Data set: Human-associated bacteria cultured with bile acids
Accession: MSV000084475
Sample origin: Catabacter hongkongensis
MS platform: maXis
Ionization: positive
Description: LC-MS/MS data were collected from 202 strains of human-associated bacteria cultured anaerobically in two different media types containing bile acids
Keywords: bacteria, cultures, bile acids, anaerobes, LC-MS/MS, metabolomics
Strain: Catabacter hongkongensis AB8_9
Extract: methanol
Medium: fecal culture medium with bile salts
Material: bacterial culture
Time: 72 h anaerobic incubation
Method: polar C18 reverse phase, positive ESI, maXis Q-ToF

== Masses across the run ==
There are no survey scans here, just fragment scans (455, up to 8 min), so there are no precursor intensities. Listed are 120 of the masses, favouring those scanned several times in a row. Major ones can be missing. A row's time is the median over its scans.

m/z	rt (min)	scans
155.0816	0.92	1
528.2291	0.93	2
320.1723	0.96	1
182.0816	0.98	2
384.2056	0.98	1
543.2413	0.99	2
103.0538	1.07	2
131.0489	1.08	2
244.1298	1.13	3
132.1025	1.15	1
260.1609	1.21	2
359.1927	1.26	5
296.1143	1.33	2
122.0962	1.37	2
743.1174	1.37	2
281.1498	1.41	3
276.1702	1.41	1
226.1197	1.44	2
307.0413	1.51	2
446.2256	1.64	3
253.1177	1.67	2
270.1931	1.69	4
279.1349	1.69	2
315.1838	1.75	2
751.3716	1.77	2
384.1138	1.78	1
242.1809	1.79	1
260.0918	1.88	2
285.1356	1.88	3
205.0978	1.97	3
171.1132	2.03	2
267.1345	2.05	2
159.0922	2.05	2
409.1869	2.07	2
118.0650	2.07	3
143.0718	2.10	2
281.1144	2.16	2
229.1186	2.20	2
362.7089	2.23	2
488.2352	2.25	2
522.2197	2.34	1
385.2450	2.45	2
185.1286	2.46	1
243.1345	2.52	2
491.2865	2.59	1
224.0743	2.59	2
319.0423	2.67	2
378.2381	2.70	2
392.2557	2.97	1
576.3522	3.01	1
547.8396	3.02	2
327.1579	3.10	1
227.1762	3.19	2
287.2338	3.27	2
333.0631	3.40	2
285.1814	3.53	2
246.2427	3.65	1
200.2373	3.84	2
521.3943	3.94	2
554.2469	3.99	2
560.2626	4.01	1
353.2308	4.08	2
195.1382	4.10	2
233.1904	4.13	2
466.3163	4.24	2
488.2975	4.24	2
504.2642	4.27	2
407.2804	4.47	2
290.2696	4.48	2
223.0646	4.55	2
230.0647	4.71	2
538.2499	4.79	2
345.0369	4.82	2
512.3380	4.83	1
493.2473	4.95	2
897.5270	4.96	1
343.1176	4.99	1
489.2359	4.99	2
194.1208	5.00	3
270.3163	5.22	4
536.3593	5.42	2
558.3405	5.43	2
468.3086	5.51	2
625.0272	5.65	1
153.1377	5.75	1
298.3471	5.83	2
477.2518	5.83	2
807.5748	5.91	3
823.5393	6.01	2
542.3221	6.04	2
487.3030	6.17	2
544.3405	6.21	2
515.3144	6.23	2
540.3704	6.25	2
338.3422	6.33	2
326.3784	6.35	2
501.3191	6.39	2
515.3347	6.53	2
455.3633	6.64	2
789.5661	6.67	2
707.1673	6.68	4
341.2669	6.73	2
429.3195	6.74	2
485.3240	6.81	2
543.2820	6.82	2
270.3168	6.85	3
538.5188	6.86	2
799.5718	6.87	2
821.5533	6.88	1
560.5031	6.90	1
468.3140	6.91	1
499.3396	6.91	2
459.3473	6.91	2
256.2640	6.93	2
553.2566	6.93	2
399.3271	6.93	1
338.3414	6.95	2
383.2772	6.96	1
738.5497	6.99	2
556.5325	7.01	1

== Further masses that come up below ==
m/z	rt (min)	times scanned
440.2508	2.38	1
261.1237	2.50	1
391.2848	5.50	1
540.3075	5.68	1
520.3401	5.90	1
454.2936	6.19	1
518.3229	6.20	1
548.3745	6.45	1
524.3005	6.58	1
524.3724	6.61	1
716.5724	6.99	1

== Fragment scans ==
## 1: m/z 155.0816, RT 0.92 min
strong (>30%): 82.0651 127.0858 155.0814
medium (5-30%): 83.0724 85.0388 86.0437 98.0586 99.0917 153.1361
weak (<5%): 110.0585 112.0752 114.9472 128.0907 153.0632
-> Likely Cyclo-prolylglycine, O=C1NCC(=O)N2CCCC12 or a close isomer (C7H10N2O2, [M+H]+). Class: Carboxylic acids and derivatives.
Annotated peaks: 82.0651: C5H8N+ loss of C2H3NO2; 85.0388: C3H5N2O+ loss of C4H6O; 99.0917: C5H11N2+ loss of C2O2; 127.0858: C6H11N2O+ loss of CO; 155.0814: C7H11N2O2+ (precursor)

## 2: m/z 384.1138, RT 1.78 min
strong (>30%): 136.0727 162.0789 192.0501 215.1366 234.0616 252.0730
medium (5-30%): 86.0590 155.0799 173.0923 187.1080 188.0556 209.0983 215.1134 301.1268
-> [M+H]+ of C14H17N5O8; best candidate, uncertain: S-N6-succinyladenosine, O=C(O)CC(Nc1ncnc2c1ncn2C1OC(CO)C(O)C1O)C(=O)O.
Annotated peaks: 86.0590: C4H8NO+; 155.0799: C5H9N5O+•; 162.0789: C9H10N2O+•; 173.0923: C7H13N2O3+; 187.1080: C8H15N2O3+; 215.1134: C8H15N4O3+; 252.0730: C9H10N5O4+
Chance of each structure for C14H17N5O8 [M+H]+: S-N6-succinyladenosine, O=C(O)CC(Nc1ncnc2c1ncn2C1OC(CO)C(O)C1O)C(=O)O, p=51%; Nc1nc2c(c(=O)[nH]1)n(CC=CC(=O)O)c(=O)n2C1OC(CO)C(O)C1O, p=5%; none of these, p=44%

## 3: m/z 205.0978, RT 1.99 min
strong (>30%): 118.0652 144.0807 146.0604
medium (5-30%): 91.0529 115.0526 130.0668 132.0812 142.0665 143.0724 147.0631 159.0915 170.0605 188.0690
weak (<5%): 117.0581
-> [M+H]+ of Tryptophan (C11H12N2O2); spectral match. NC(Cc1c[nH]c2ccccc12)C(=O)O. Belongs to Indoles and derivatives.
Annotated peaks: 91.0529: C7H7+; 118.0652: C8H8N+ loss of C3H5NO2; 132.0812: C9H10N+ loss of C2H3NO2; 143.0724: C10H9N+•; 144.0807: C10H10N+ loss of CH3NO2; 146.0604: C9H8NO+ loss of C2H5NO; 159.0915: C10H11N2+ tryptophan immonium; 170.0605: C11H8NO+ loss of H2O + NH3; 188.0690: C11H10NO2+ loss of NH3

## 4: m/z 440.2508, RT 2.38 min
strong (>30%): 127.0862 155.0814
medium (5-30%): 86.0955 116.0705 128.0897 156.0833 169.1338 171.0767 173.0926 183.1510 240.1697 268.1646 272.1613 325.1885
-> Tentatively CC(C)CC(NC(=O)C1CCCN1C(=O)CN)C(=O)NCC(=O)N1CCCC1C(=O)O or a related isomer (C20H33N5O6, [M+H]+). Class: Polypeptides.
Annotated peaks: 86.0955: C5H12N+; 116.0705: C5H10NO2+; 127.0862: C6H11N2O+; 155.0814: C7H11N2O2+; 169.1338: C9H17N2O+; 171.0767: C7H11N2O3+; 173.0926: C7H13N2O3+; 240.1697: C12H22N3O2+; 268.1646: C13H22N3O3+; 272.1613: C12H22N3O4+
Chance of each structure for C20H33N5O6 [M+H]+: CC(C)CC(NC(=O)C1CCCN1C(=O)CN)C(=O)NCC(=O)N1CCCC1C(=O)O, p=39%; CCC(C)C(NC(=O)C1CCCN1C(=O)CN)C(=O)NCC(=O)N1CCCC1C(=O)O, p=15%; none of these, p=46%

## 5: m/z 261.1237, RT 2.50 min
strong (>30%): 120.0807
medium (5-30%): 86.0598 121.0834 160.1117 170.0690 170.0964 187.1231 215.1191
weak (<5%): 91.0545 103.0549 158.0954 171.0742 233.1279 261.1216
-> Formula C14H16N2O3, ion [M+H]+. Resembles cyclo(-L-Phe-D-6-Hyp) (c1(CC2NC(=O)C3(O)CCCN3C2=O)ccccc1) but not peak for peak; possibly an isomer. Alternative with the same formula: cyclo(Phe-4-Hyp) (O=C1NC(Cc2ccccc2)C(=O)N2CC(O)CC12). Class: Organic acids and derivatives / Carboxylic acids and derivatives.
Annotated peaks: 86.0598: C4H8NO+; 91.0545: C7H7+; 103.0549: C8H7+; 120.0807: C8H10N+; 160.1117: C11H14N+; 170.0964: C12H12N+ loss of C2H5NO3; 187.1231: C12H15N2+ loss of C2H2O3; 215.1191: C13H15N2O+ loss of CH2O2; 261.1216: C14H17N2O3+ (precursor)

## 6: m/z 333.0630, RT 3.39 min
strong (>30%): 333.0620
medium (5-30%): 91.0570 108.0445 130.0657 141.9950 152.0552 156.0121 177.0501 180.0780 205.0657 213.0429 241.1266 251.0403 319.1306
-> Likely Sulfadimethoxine, COc1cc(NS(=O)(=O)c2ccc(N)cc2)nc(OC)n1 or a close isomer (C12H14N4O4S, [M+Na]+). This ion alone may not settle the call.
Annotated peaks: 91.0570: C4H11S+; 108.0445: C6H6NO+; 130.0657: C9H8N+; 141.9950: C5H4NO2S+; 156.0121: C6H6NO2S+; 177.0501: C6H8N3NaO2+•; 180.0780: C11H11NNa+; 205.0657: C10H14NaOS+; 333.0620: C12H14N4NaO4S+ (precursor)

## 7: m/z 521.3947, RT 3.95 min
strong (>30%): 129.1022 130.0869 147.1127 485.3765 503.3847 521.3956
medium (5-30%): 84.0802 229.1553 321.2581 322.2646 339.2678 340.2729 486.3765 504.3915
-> C30H52N2O5, seen as [M+H]+. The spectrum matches Lys-DCA, C(CN)CCC(NC(=O)CCC(C)C1CCC2C3CCC4CC(O)CCC4(C)C3CC(O)C12C)C(=O)O (MSI level 2). The spectrum does not separate it from Lys-CDCA (CC(CCC(=O)NC(CCCCN)C(=O)O)C1CCC2C3C(O)CC4CC(O)CCC4(C)C3CCC12C).
Annotated peaks: 84.0802: C5H10N+; 129.1022: C6H13N2O+; 130.0869: C6H12NO2+; 147.1127: C6H15N2O2+; 229.1553: C11H21N2O3+; 485.3765: C30H49N2O3+ loss of 2 H2O; 503.3847: C30H51N2O4+ loss of H2O; 504.3915: C30H52N2O4+•; 521.3956: C30H53N2O5+ (precursor)

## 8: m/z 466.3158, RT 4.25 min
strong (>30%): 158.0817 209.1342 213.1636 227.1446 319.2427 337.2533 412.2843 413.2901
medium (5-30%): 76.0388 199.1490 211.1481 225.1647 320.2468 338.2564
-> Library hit: glycocholic acid; C26H43NO6; [M+H]+; CC(CCC(=O)NCC(=O)O)C1CCC2C3C(O)CC4CC(O)CCC4(C)C3CC(O)C12C. Class: Lipids and lipid-like molecules / Steroids and steroid derivatives.
Annotated peaks: 158.0817: C7H12NO3+; 199.1490: C15H19+; 211.1481: C16H19+; 213.1636: C16H21+; 225.1647: C17H21+; 319.2427: C24H31+; 337.2533: C24H33O+; 412.2843: C26H38NO3+ loss of 3 H2O

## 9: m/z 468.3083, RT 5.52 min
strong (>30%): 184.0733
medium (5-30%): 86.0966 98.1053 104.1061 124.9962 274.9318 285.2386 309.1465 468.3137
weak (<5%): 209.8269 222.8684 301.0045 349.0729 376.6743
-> lysophosphatidylcholine; LPC 14:0; C22H46NO7P; [M+H]+.
Annotated peaks: 86.0966: C5H12N+; 104.1061: C5H14NO+; 184.0733: C5H15NO4P+; 309.1465: C13H26O6P+

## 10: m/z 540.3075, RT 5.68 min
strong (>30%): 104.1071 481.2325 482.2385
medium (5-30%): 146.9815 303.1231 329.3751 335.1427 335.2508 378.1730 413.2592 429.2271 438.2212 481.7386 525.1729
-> A weak lead: LPC 18:3, C26H48NO7P, [M+Na]+.
Annotated peaks: 104.1071: C5H14NO+; 146.9815: C2H5NaO4P+; 303.1231: C13H22NO5P+•; 481.2325: C23H39NaO7P+ loss of C3H9N

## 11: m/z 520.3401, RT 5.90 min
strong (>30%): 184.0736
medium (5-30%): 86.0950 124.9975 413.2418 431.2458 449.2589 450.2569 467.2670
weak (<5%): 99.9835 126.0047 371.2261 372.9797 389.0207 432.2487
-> A weak lead: LPC 18:2, C26H50NO7P, [M+H]+.
Annotated peaks: 184.0736: C5H15NO4P+; 431.2458: C21H38NO6P+•

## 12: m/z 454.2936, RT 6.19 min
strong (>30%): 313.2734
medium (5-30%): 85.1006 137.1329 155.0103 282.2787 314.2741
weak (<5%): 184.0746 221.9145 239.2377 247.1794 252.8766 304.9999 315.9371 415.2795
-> LPE 16:0, C21H44NO7P, [M+H]+; lysophosphatidylethanolamine by its class-specific fragments.
Annotated peaks: 85.1006: C6H13+; 137.1329: C10H17+; 155.0103: C3H8O5P+; 239.2377: C16H31O+; 282.2787: C18H36NO+; 313.2734: C19H37O3+

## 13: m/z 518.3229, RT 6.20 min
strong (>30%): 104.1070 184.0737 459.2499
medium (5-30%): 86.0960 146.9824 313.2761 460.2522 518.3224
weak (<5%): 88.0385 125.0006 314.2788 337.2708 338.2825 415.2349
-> Level 3: C24H50NO7P | [M+Na]+ | LPC 16:0 or isomer. Belongs to lysophosphatidylcholine.
Annotated peaks: 86.0960: C5H12N+; 104.1070: C5H14NO+; 146.9824: C2H5NaO4P+; 313.2761: C22H35N+•; 459.2499: C21H41NaO7P+ loss of C3H9N; 518.3224: C24H50NNaO7P+ (precursor)

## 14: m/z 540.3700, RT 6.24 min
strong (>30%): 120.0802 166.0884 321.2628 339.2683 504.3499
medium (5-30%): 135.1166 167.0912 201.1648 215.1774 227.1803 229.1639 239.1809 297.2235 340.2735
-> [M+H]+ of C33H49NO5; best candidate, uncertain: Phe-DCA, CC(CCC(=O)NC(Cc1ccccc1)C(=O)O)C1CCC2C3CCC4CC(O)CCC4(C)C3CC(O)C12C. Class: Steroids and steroid derivatives.
Annotated peaks: 120.0802: C8H10N+; 135.1166: C10H15+; 201.1648: C15H21+; 227.1803: C17H23+; 239.1809: C18H23+; 321.2628: C17H37O5+; 339.2683: C24H35O+; 340.2735: C24H36O+•; 504.3499: C33H46NO3+ loss of 2 H2O
Chance of each structure for C33H49NO5 [M+H]+: Phe-DCA, CC(CCC(=O)NC(Cc1ccccc1)C(=O)O)C1CCC2C3CCC4CC(O)CCC4(C)C3CC(O)C12C, p=68%; Phenylalanine conjugated chenodeoxycholic acid, CC(CCC(=O)NC(Cc1ccccc1)C(=O)O)C1CCC2C3C(O)CC4CC(O)CCC4(C)C3CCC12C, p=4%; none of these, p=28%

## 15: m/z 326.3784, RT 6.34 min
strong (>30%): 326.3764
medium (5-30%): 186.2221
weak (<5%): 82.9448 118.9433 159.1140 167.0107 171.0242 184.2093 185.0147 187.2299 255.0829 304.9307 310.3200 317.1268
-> Likely Didecyl-dimethylammonium, CCCCCCCCCC[N+](C)(C)CCCCCCCCCC or a close isomer (C22H48N, [M]+).

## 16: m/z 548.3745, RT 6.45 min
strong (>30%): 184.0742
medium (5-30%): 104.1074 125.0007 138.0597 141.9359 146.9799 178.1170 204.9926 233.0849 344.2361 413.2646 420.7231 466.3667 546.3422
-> A weak lead: LPC 20:2, C28H54NO7P, [M+H]+. A better scan would help confirm this.
Annotated peaks: 104.1074: C5H14NO+; 125.0007: C2H6O4P+; 344.2361: C18H35NO3P+; 413.2646: C19H42O7P+; 466.3667: C24H53NO5P+ loss of C4H2O2

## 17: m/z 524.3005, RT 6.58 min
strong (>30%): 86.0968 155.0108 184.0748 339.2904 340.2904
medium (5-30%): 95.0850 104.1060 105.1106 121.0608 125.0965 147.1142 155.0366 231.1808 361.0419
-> A weak lead: LPS 18:1, C24H46NO9P, [M+H]+.
Annotated peaks: 86.0968: C5H12N+; 95.0850: C7H11+; 104.1060: C5H14NO+; 125.0965: C8H13O+; 155.0108: C3H8O5P+; 184.0748: C12H10NO+; 339.2904: C21H39O3+

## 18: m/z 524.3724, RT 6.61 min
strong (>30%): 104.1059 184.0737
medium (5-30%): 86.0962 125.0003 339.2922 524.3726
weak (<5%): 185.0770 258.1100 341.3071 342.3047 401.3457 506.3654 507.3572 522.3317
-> Fragments are those of a lysophosphatidylcholine. Mass fits LPC 18:0, C26H54NO7P, as [M+H]+.
Annotated peaks: 86.0962: C5H12N+; 104.1059: C5H14NO+; 125.0003: C2H6O4P+; 184.0737: C5H15NO4P+; 258.1100: C8H21NO6P+; 524.3726: C26H55NO7P+ (precursor)

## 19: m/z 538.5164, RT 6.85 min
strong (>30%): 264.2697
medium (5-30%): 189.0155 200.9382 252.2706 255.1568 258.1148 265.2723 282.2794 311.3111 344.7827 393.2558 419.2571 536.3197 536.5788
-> Lipid: Cer 18:1;O2/16:0 (C34H67NO3, [M+H]+).
Annotated peaks: 264.2697: C18H34N+; 282.2794: C18H36NO+

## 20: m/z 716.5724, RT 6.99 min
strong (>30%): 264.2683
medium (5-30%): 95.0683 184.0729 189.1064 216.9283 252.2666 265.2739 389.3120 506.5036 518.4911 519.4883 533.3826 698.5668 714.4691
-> A weak lead: SM 34:3;O2, C39H75N2O6P, [M+NH4]+.
Annotated peaks: 184.0729: C5H15NO4P+; 252.2666: C17H34N+; 264.2683: C18H34N+; 506.5036: C32H64N3O+

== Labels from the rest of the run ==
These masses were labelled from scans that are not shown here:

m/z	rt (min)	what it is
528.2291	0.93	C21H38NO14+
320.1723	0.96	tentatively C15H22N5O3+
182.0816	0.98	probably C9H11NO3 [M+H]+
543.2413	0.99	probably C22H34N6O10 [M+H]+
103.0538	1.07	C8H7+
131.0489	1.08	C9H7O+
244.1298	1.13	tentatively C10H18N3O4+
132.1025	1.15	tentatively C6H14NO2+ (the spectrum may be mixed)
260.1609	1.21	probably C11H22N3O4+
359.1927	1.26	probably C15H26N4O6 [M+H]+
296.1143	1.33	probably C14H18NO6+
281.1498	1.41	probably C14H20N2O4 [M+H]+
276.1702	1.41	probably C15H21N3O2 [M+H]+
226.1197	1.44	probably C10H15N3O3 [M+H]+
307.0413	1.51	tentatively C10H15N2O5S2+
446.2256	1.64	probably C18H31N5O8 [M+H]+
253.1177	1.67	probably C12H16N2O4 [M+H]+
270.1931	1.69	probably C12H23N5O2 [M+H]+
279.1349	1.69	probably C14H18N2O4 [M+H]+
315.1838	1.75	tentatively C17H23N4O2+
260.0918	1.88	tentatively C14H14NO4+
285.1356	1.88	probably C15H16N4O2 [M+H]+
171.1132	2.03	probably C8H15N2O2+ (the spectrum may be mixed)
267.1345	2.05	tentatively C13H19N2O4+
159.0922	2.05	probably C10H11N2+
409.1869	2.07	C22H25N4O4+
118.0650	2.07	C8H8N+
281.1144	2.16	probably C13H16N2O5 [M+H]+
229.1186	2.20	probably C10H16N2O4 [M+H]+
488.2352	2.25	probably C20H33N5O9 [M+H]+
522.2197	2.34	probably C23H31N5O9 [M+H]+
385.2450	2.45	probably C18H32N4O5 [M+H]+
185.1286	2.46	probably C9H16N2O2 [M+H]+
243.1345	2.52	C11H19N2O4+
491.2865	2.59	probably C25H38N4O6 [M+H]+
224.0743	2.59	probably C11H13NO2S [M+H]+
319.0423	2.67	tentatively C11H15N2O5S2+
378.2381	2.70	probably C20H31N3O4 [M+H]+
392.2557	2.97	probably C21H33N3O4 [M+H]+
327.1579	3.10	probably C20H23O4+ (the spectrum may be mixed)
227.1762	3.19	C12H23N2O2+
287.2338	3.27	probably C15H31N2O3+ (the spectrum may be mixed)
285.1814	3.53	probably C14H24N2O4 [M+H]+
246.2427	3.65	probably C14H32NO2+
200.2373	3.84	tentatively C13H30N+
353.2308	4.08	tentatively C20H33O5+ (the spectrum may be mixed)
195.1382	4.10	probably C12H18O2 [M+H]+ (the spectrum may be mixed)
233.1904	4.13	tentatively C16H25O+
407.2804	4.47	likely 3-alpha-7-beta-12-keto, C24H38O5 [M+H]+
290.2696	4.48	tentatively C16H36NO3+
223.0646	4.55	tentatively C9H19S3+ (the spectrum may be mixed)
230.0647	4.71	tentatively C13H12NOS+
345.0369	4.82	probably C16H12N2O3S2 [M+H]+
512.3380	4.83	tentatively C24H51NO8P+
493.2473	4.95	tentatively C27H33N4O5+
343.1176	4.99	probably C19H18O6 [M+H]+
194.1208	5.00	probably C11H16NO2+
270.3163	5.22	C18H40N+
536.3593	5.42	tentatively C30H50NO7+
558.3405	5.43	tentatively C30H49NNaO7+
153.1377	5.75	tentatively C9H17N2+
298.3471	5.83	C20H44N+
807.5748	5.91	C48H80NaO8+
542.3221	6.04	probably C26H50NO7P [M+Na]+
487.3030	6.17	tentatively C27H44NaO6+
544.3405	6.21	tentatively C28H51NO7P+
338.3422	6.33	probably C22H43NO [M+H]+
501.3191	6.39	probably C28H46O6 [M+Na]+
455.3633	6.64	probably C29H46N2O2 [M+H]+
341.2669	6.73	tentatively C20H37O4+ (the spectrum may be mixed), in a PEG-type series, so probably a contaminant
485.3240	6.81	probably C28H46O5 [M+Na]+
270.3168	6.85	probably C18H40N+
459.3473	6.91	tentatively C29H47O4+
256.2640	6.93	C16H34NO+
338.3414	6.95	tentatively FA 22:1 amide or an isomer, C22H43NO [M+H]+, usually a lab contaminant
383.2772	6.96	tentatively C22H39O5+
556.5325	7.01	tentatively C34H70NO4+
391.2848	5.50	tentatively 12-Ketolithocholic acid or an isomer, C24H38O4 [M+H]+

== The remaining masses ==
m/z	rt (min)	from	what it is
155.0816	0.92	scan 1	likely Cyclo-prolylglycine or an isomer, C7H10N2O2 [M+H]+
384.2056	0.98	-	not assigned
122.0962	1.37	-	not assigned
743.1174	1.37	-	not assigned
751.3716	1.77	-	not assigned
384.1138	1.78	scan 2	tentatively S-N6-succinyladenosine, C14H17N5O8 [M+H]+
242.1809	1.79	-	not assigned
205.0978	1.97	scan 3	putatively Tryptophan, C11H12N2O2 [M+H]+
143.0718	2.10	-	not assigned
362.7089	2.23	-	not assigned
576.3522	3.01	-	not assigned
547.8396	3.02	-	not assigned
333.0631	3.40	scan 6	likely Sulfadimethoxine or an isomer, C12H14N4O4S [M+Na]+, often an added standard
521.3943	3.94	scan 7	putatively Lys-DCA or an isomer, C30H52N2O5 [M+H]+
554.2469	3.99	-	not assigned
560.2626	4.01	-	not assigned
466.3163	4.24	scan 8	putatively glycocholic acid, C26H43NO6 [M+H]+
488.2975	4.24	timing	probably [M+Na]+ of the molecule that gives 466.3163 (putatively glycocholic acid)
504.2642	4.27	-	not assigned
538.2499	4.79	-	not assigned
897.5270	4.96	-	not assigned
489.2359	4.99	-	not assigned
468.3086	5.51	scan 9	LPC 14:0, C22H46NO7P [M+H]+
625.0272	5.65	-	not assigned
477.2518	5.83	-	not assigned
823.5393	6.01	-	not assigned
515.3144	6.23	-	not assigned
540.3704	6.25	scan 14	tentatively Phe-DCA, C33H49NO5 [M+H]+
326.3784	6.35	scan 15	likely Didecyl-dimethylammonium or an isomer, C22H48N [M]+, usually a lab contaminant
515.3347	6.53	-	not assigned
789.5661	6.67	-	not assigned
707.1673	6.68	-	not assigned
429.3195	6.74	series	likely an ethoxylated polymer, in a series with steps of C2H4O
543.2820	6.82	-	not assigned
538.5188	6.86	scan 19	Cer 18:1;O2/16:0, C34H67NO3 [M+H]+
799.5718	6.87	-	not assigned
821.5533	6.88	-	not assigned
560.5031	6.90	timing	probably [M+Na]+ of the molecule that gives 538.5188 (Cer 18:1;O2/16:0)
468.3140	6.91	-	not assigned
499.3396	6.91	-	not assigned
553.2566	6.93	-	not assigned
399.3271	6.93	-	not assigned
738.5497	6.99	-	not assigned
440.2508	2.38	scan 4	tentatively CC(C)CC(NC(=O)C1CCCN1C(=O)CN)C(=O)NCC(=O)N1CCCC1C(=O)O or an isomer, C20H33N5O6 [M+H]+
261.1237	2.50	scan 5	tentatively cyclo(-L-Phe-D-6-Hyp) or an isomer, C14H16N2O3 [M+H]+
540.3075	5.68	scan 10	tentatively LPC 18:3, C26H48NO7P [M+Na]+
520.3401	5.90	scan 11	tentatively LPC 18:2, C26H50NO7P [M+H]+
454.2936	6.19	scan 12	LPE 16:0, C21H44NO7P [M+H]+
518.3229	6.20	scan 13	tentatively LPC 16:0 or an isomer, C24H50NO7P [M+Na]+
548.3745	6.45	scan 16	tentatively LPC 20:2, C28H54NO7P [M+H]+
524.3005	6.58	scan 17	tentatively LPS 18:1, C24H46NO9P [M+H]+
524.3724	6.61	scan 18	LPC 18:0, C26H54NO7P [M+H]+
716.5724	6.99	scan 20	tentatively SM 34:3;O2, C39H75N2O6P [M+NH4]+

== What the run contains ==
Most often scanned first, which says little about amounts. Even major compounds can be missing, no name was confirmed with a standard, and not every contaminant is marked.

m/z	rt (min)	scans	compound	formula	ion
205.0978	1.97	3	putatively Tryptophan	C11H12N2O2	[M+H]+
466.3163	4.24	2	putatively glycocholic acid	C26H43NO6	[M+H]+
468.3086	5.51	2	LPC 14:0	C22H46NO7P	[M+H]+
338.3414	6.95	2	tentatively FA 22:1 amide or an isomer, usually a lab contaminant	C22H43NO	[M+H]+
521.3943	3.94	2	putatively Lys-DCA or an isomer	C30H52N2O5	[M+H]+
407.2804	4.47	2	likely 3-alpha-7-beta-12-keto	C24H38O5	[M+H]+
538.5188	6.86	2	Cer 18:1;O2/16:0	C34H67NO3	[M+H]+
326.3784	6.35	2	likely Didecyl-dimethylammonium or an isomer, usually a lab contaminant	C22H48N	[M]+
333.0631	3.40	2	likely Sulfadimethoxine or an isomer, often an added standard	C12H14N4O4S	[M+Na]+
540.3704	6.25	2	tentatively Phe-DCA	C33H49NO5	[M+H]+
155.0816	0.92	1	likely Cyclo-prolylglycine or an isomer	C7H10N2O2	[M+H]+
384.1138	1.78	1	tentatively S-N6-succinyladenosine	C14H17N5O8	[M+H]+
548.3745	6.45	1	tentatively LPC 20:2	C28H54NO7P	[M+H]+
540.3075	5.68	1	tentatively LPC 18:3	C26H48NO7P	[M+Na]+
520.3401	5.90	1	tentatively LPC 18:2	C26H50NO7P	[M+H]+
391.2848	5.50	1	tentatively 12-Ketolithocholic acid or an isomer	C24H38O4	[M+H]+
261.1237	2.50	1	tentatively cyclo(-L-Phe-D-6-Hyp) or an isomer	C14H16N2O3	[M+H]+
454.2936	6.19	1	LPE 16:0	C21H44NO7P	[M+H]+
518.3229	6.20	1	tentatively LPC 16:0 or an isomer	C24H50NO7P	[M+Na]+
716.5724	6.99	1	tentatively SM 34:3;O2	C39H75N2O6P	[M+NH4]+
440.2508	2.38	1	tentatively CC(C)CC(NC(=O)C1CCCN1C(=O)CN)C(=O)NCC(=O)N1CCCC1C(=O)O or an isomer	C20H33N5O6	[M+H]+
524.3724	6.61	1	LPC 18:0	C26H54NO7P	[M+H]+
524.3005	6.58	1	tentatively LPS 18:1	C24H46NO9P	[M+H]+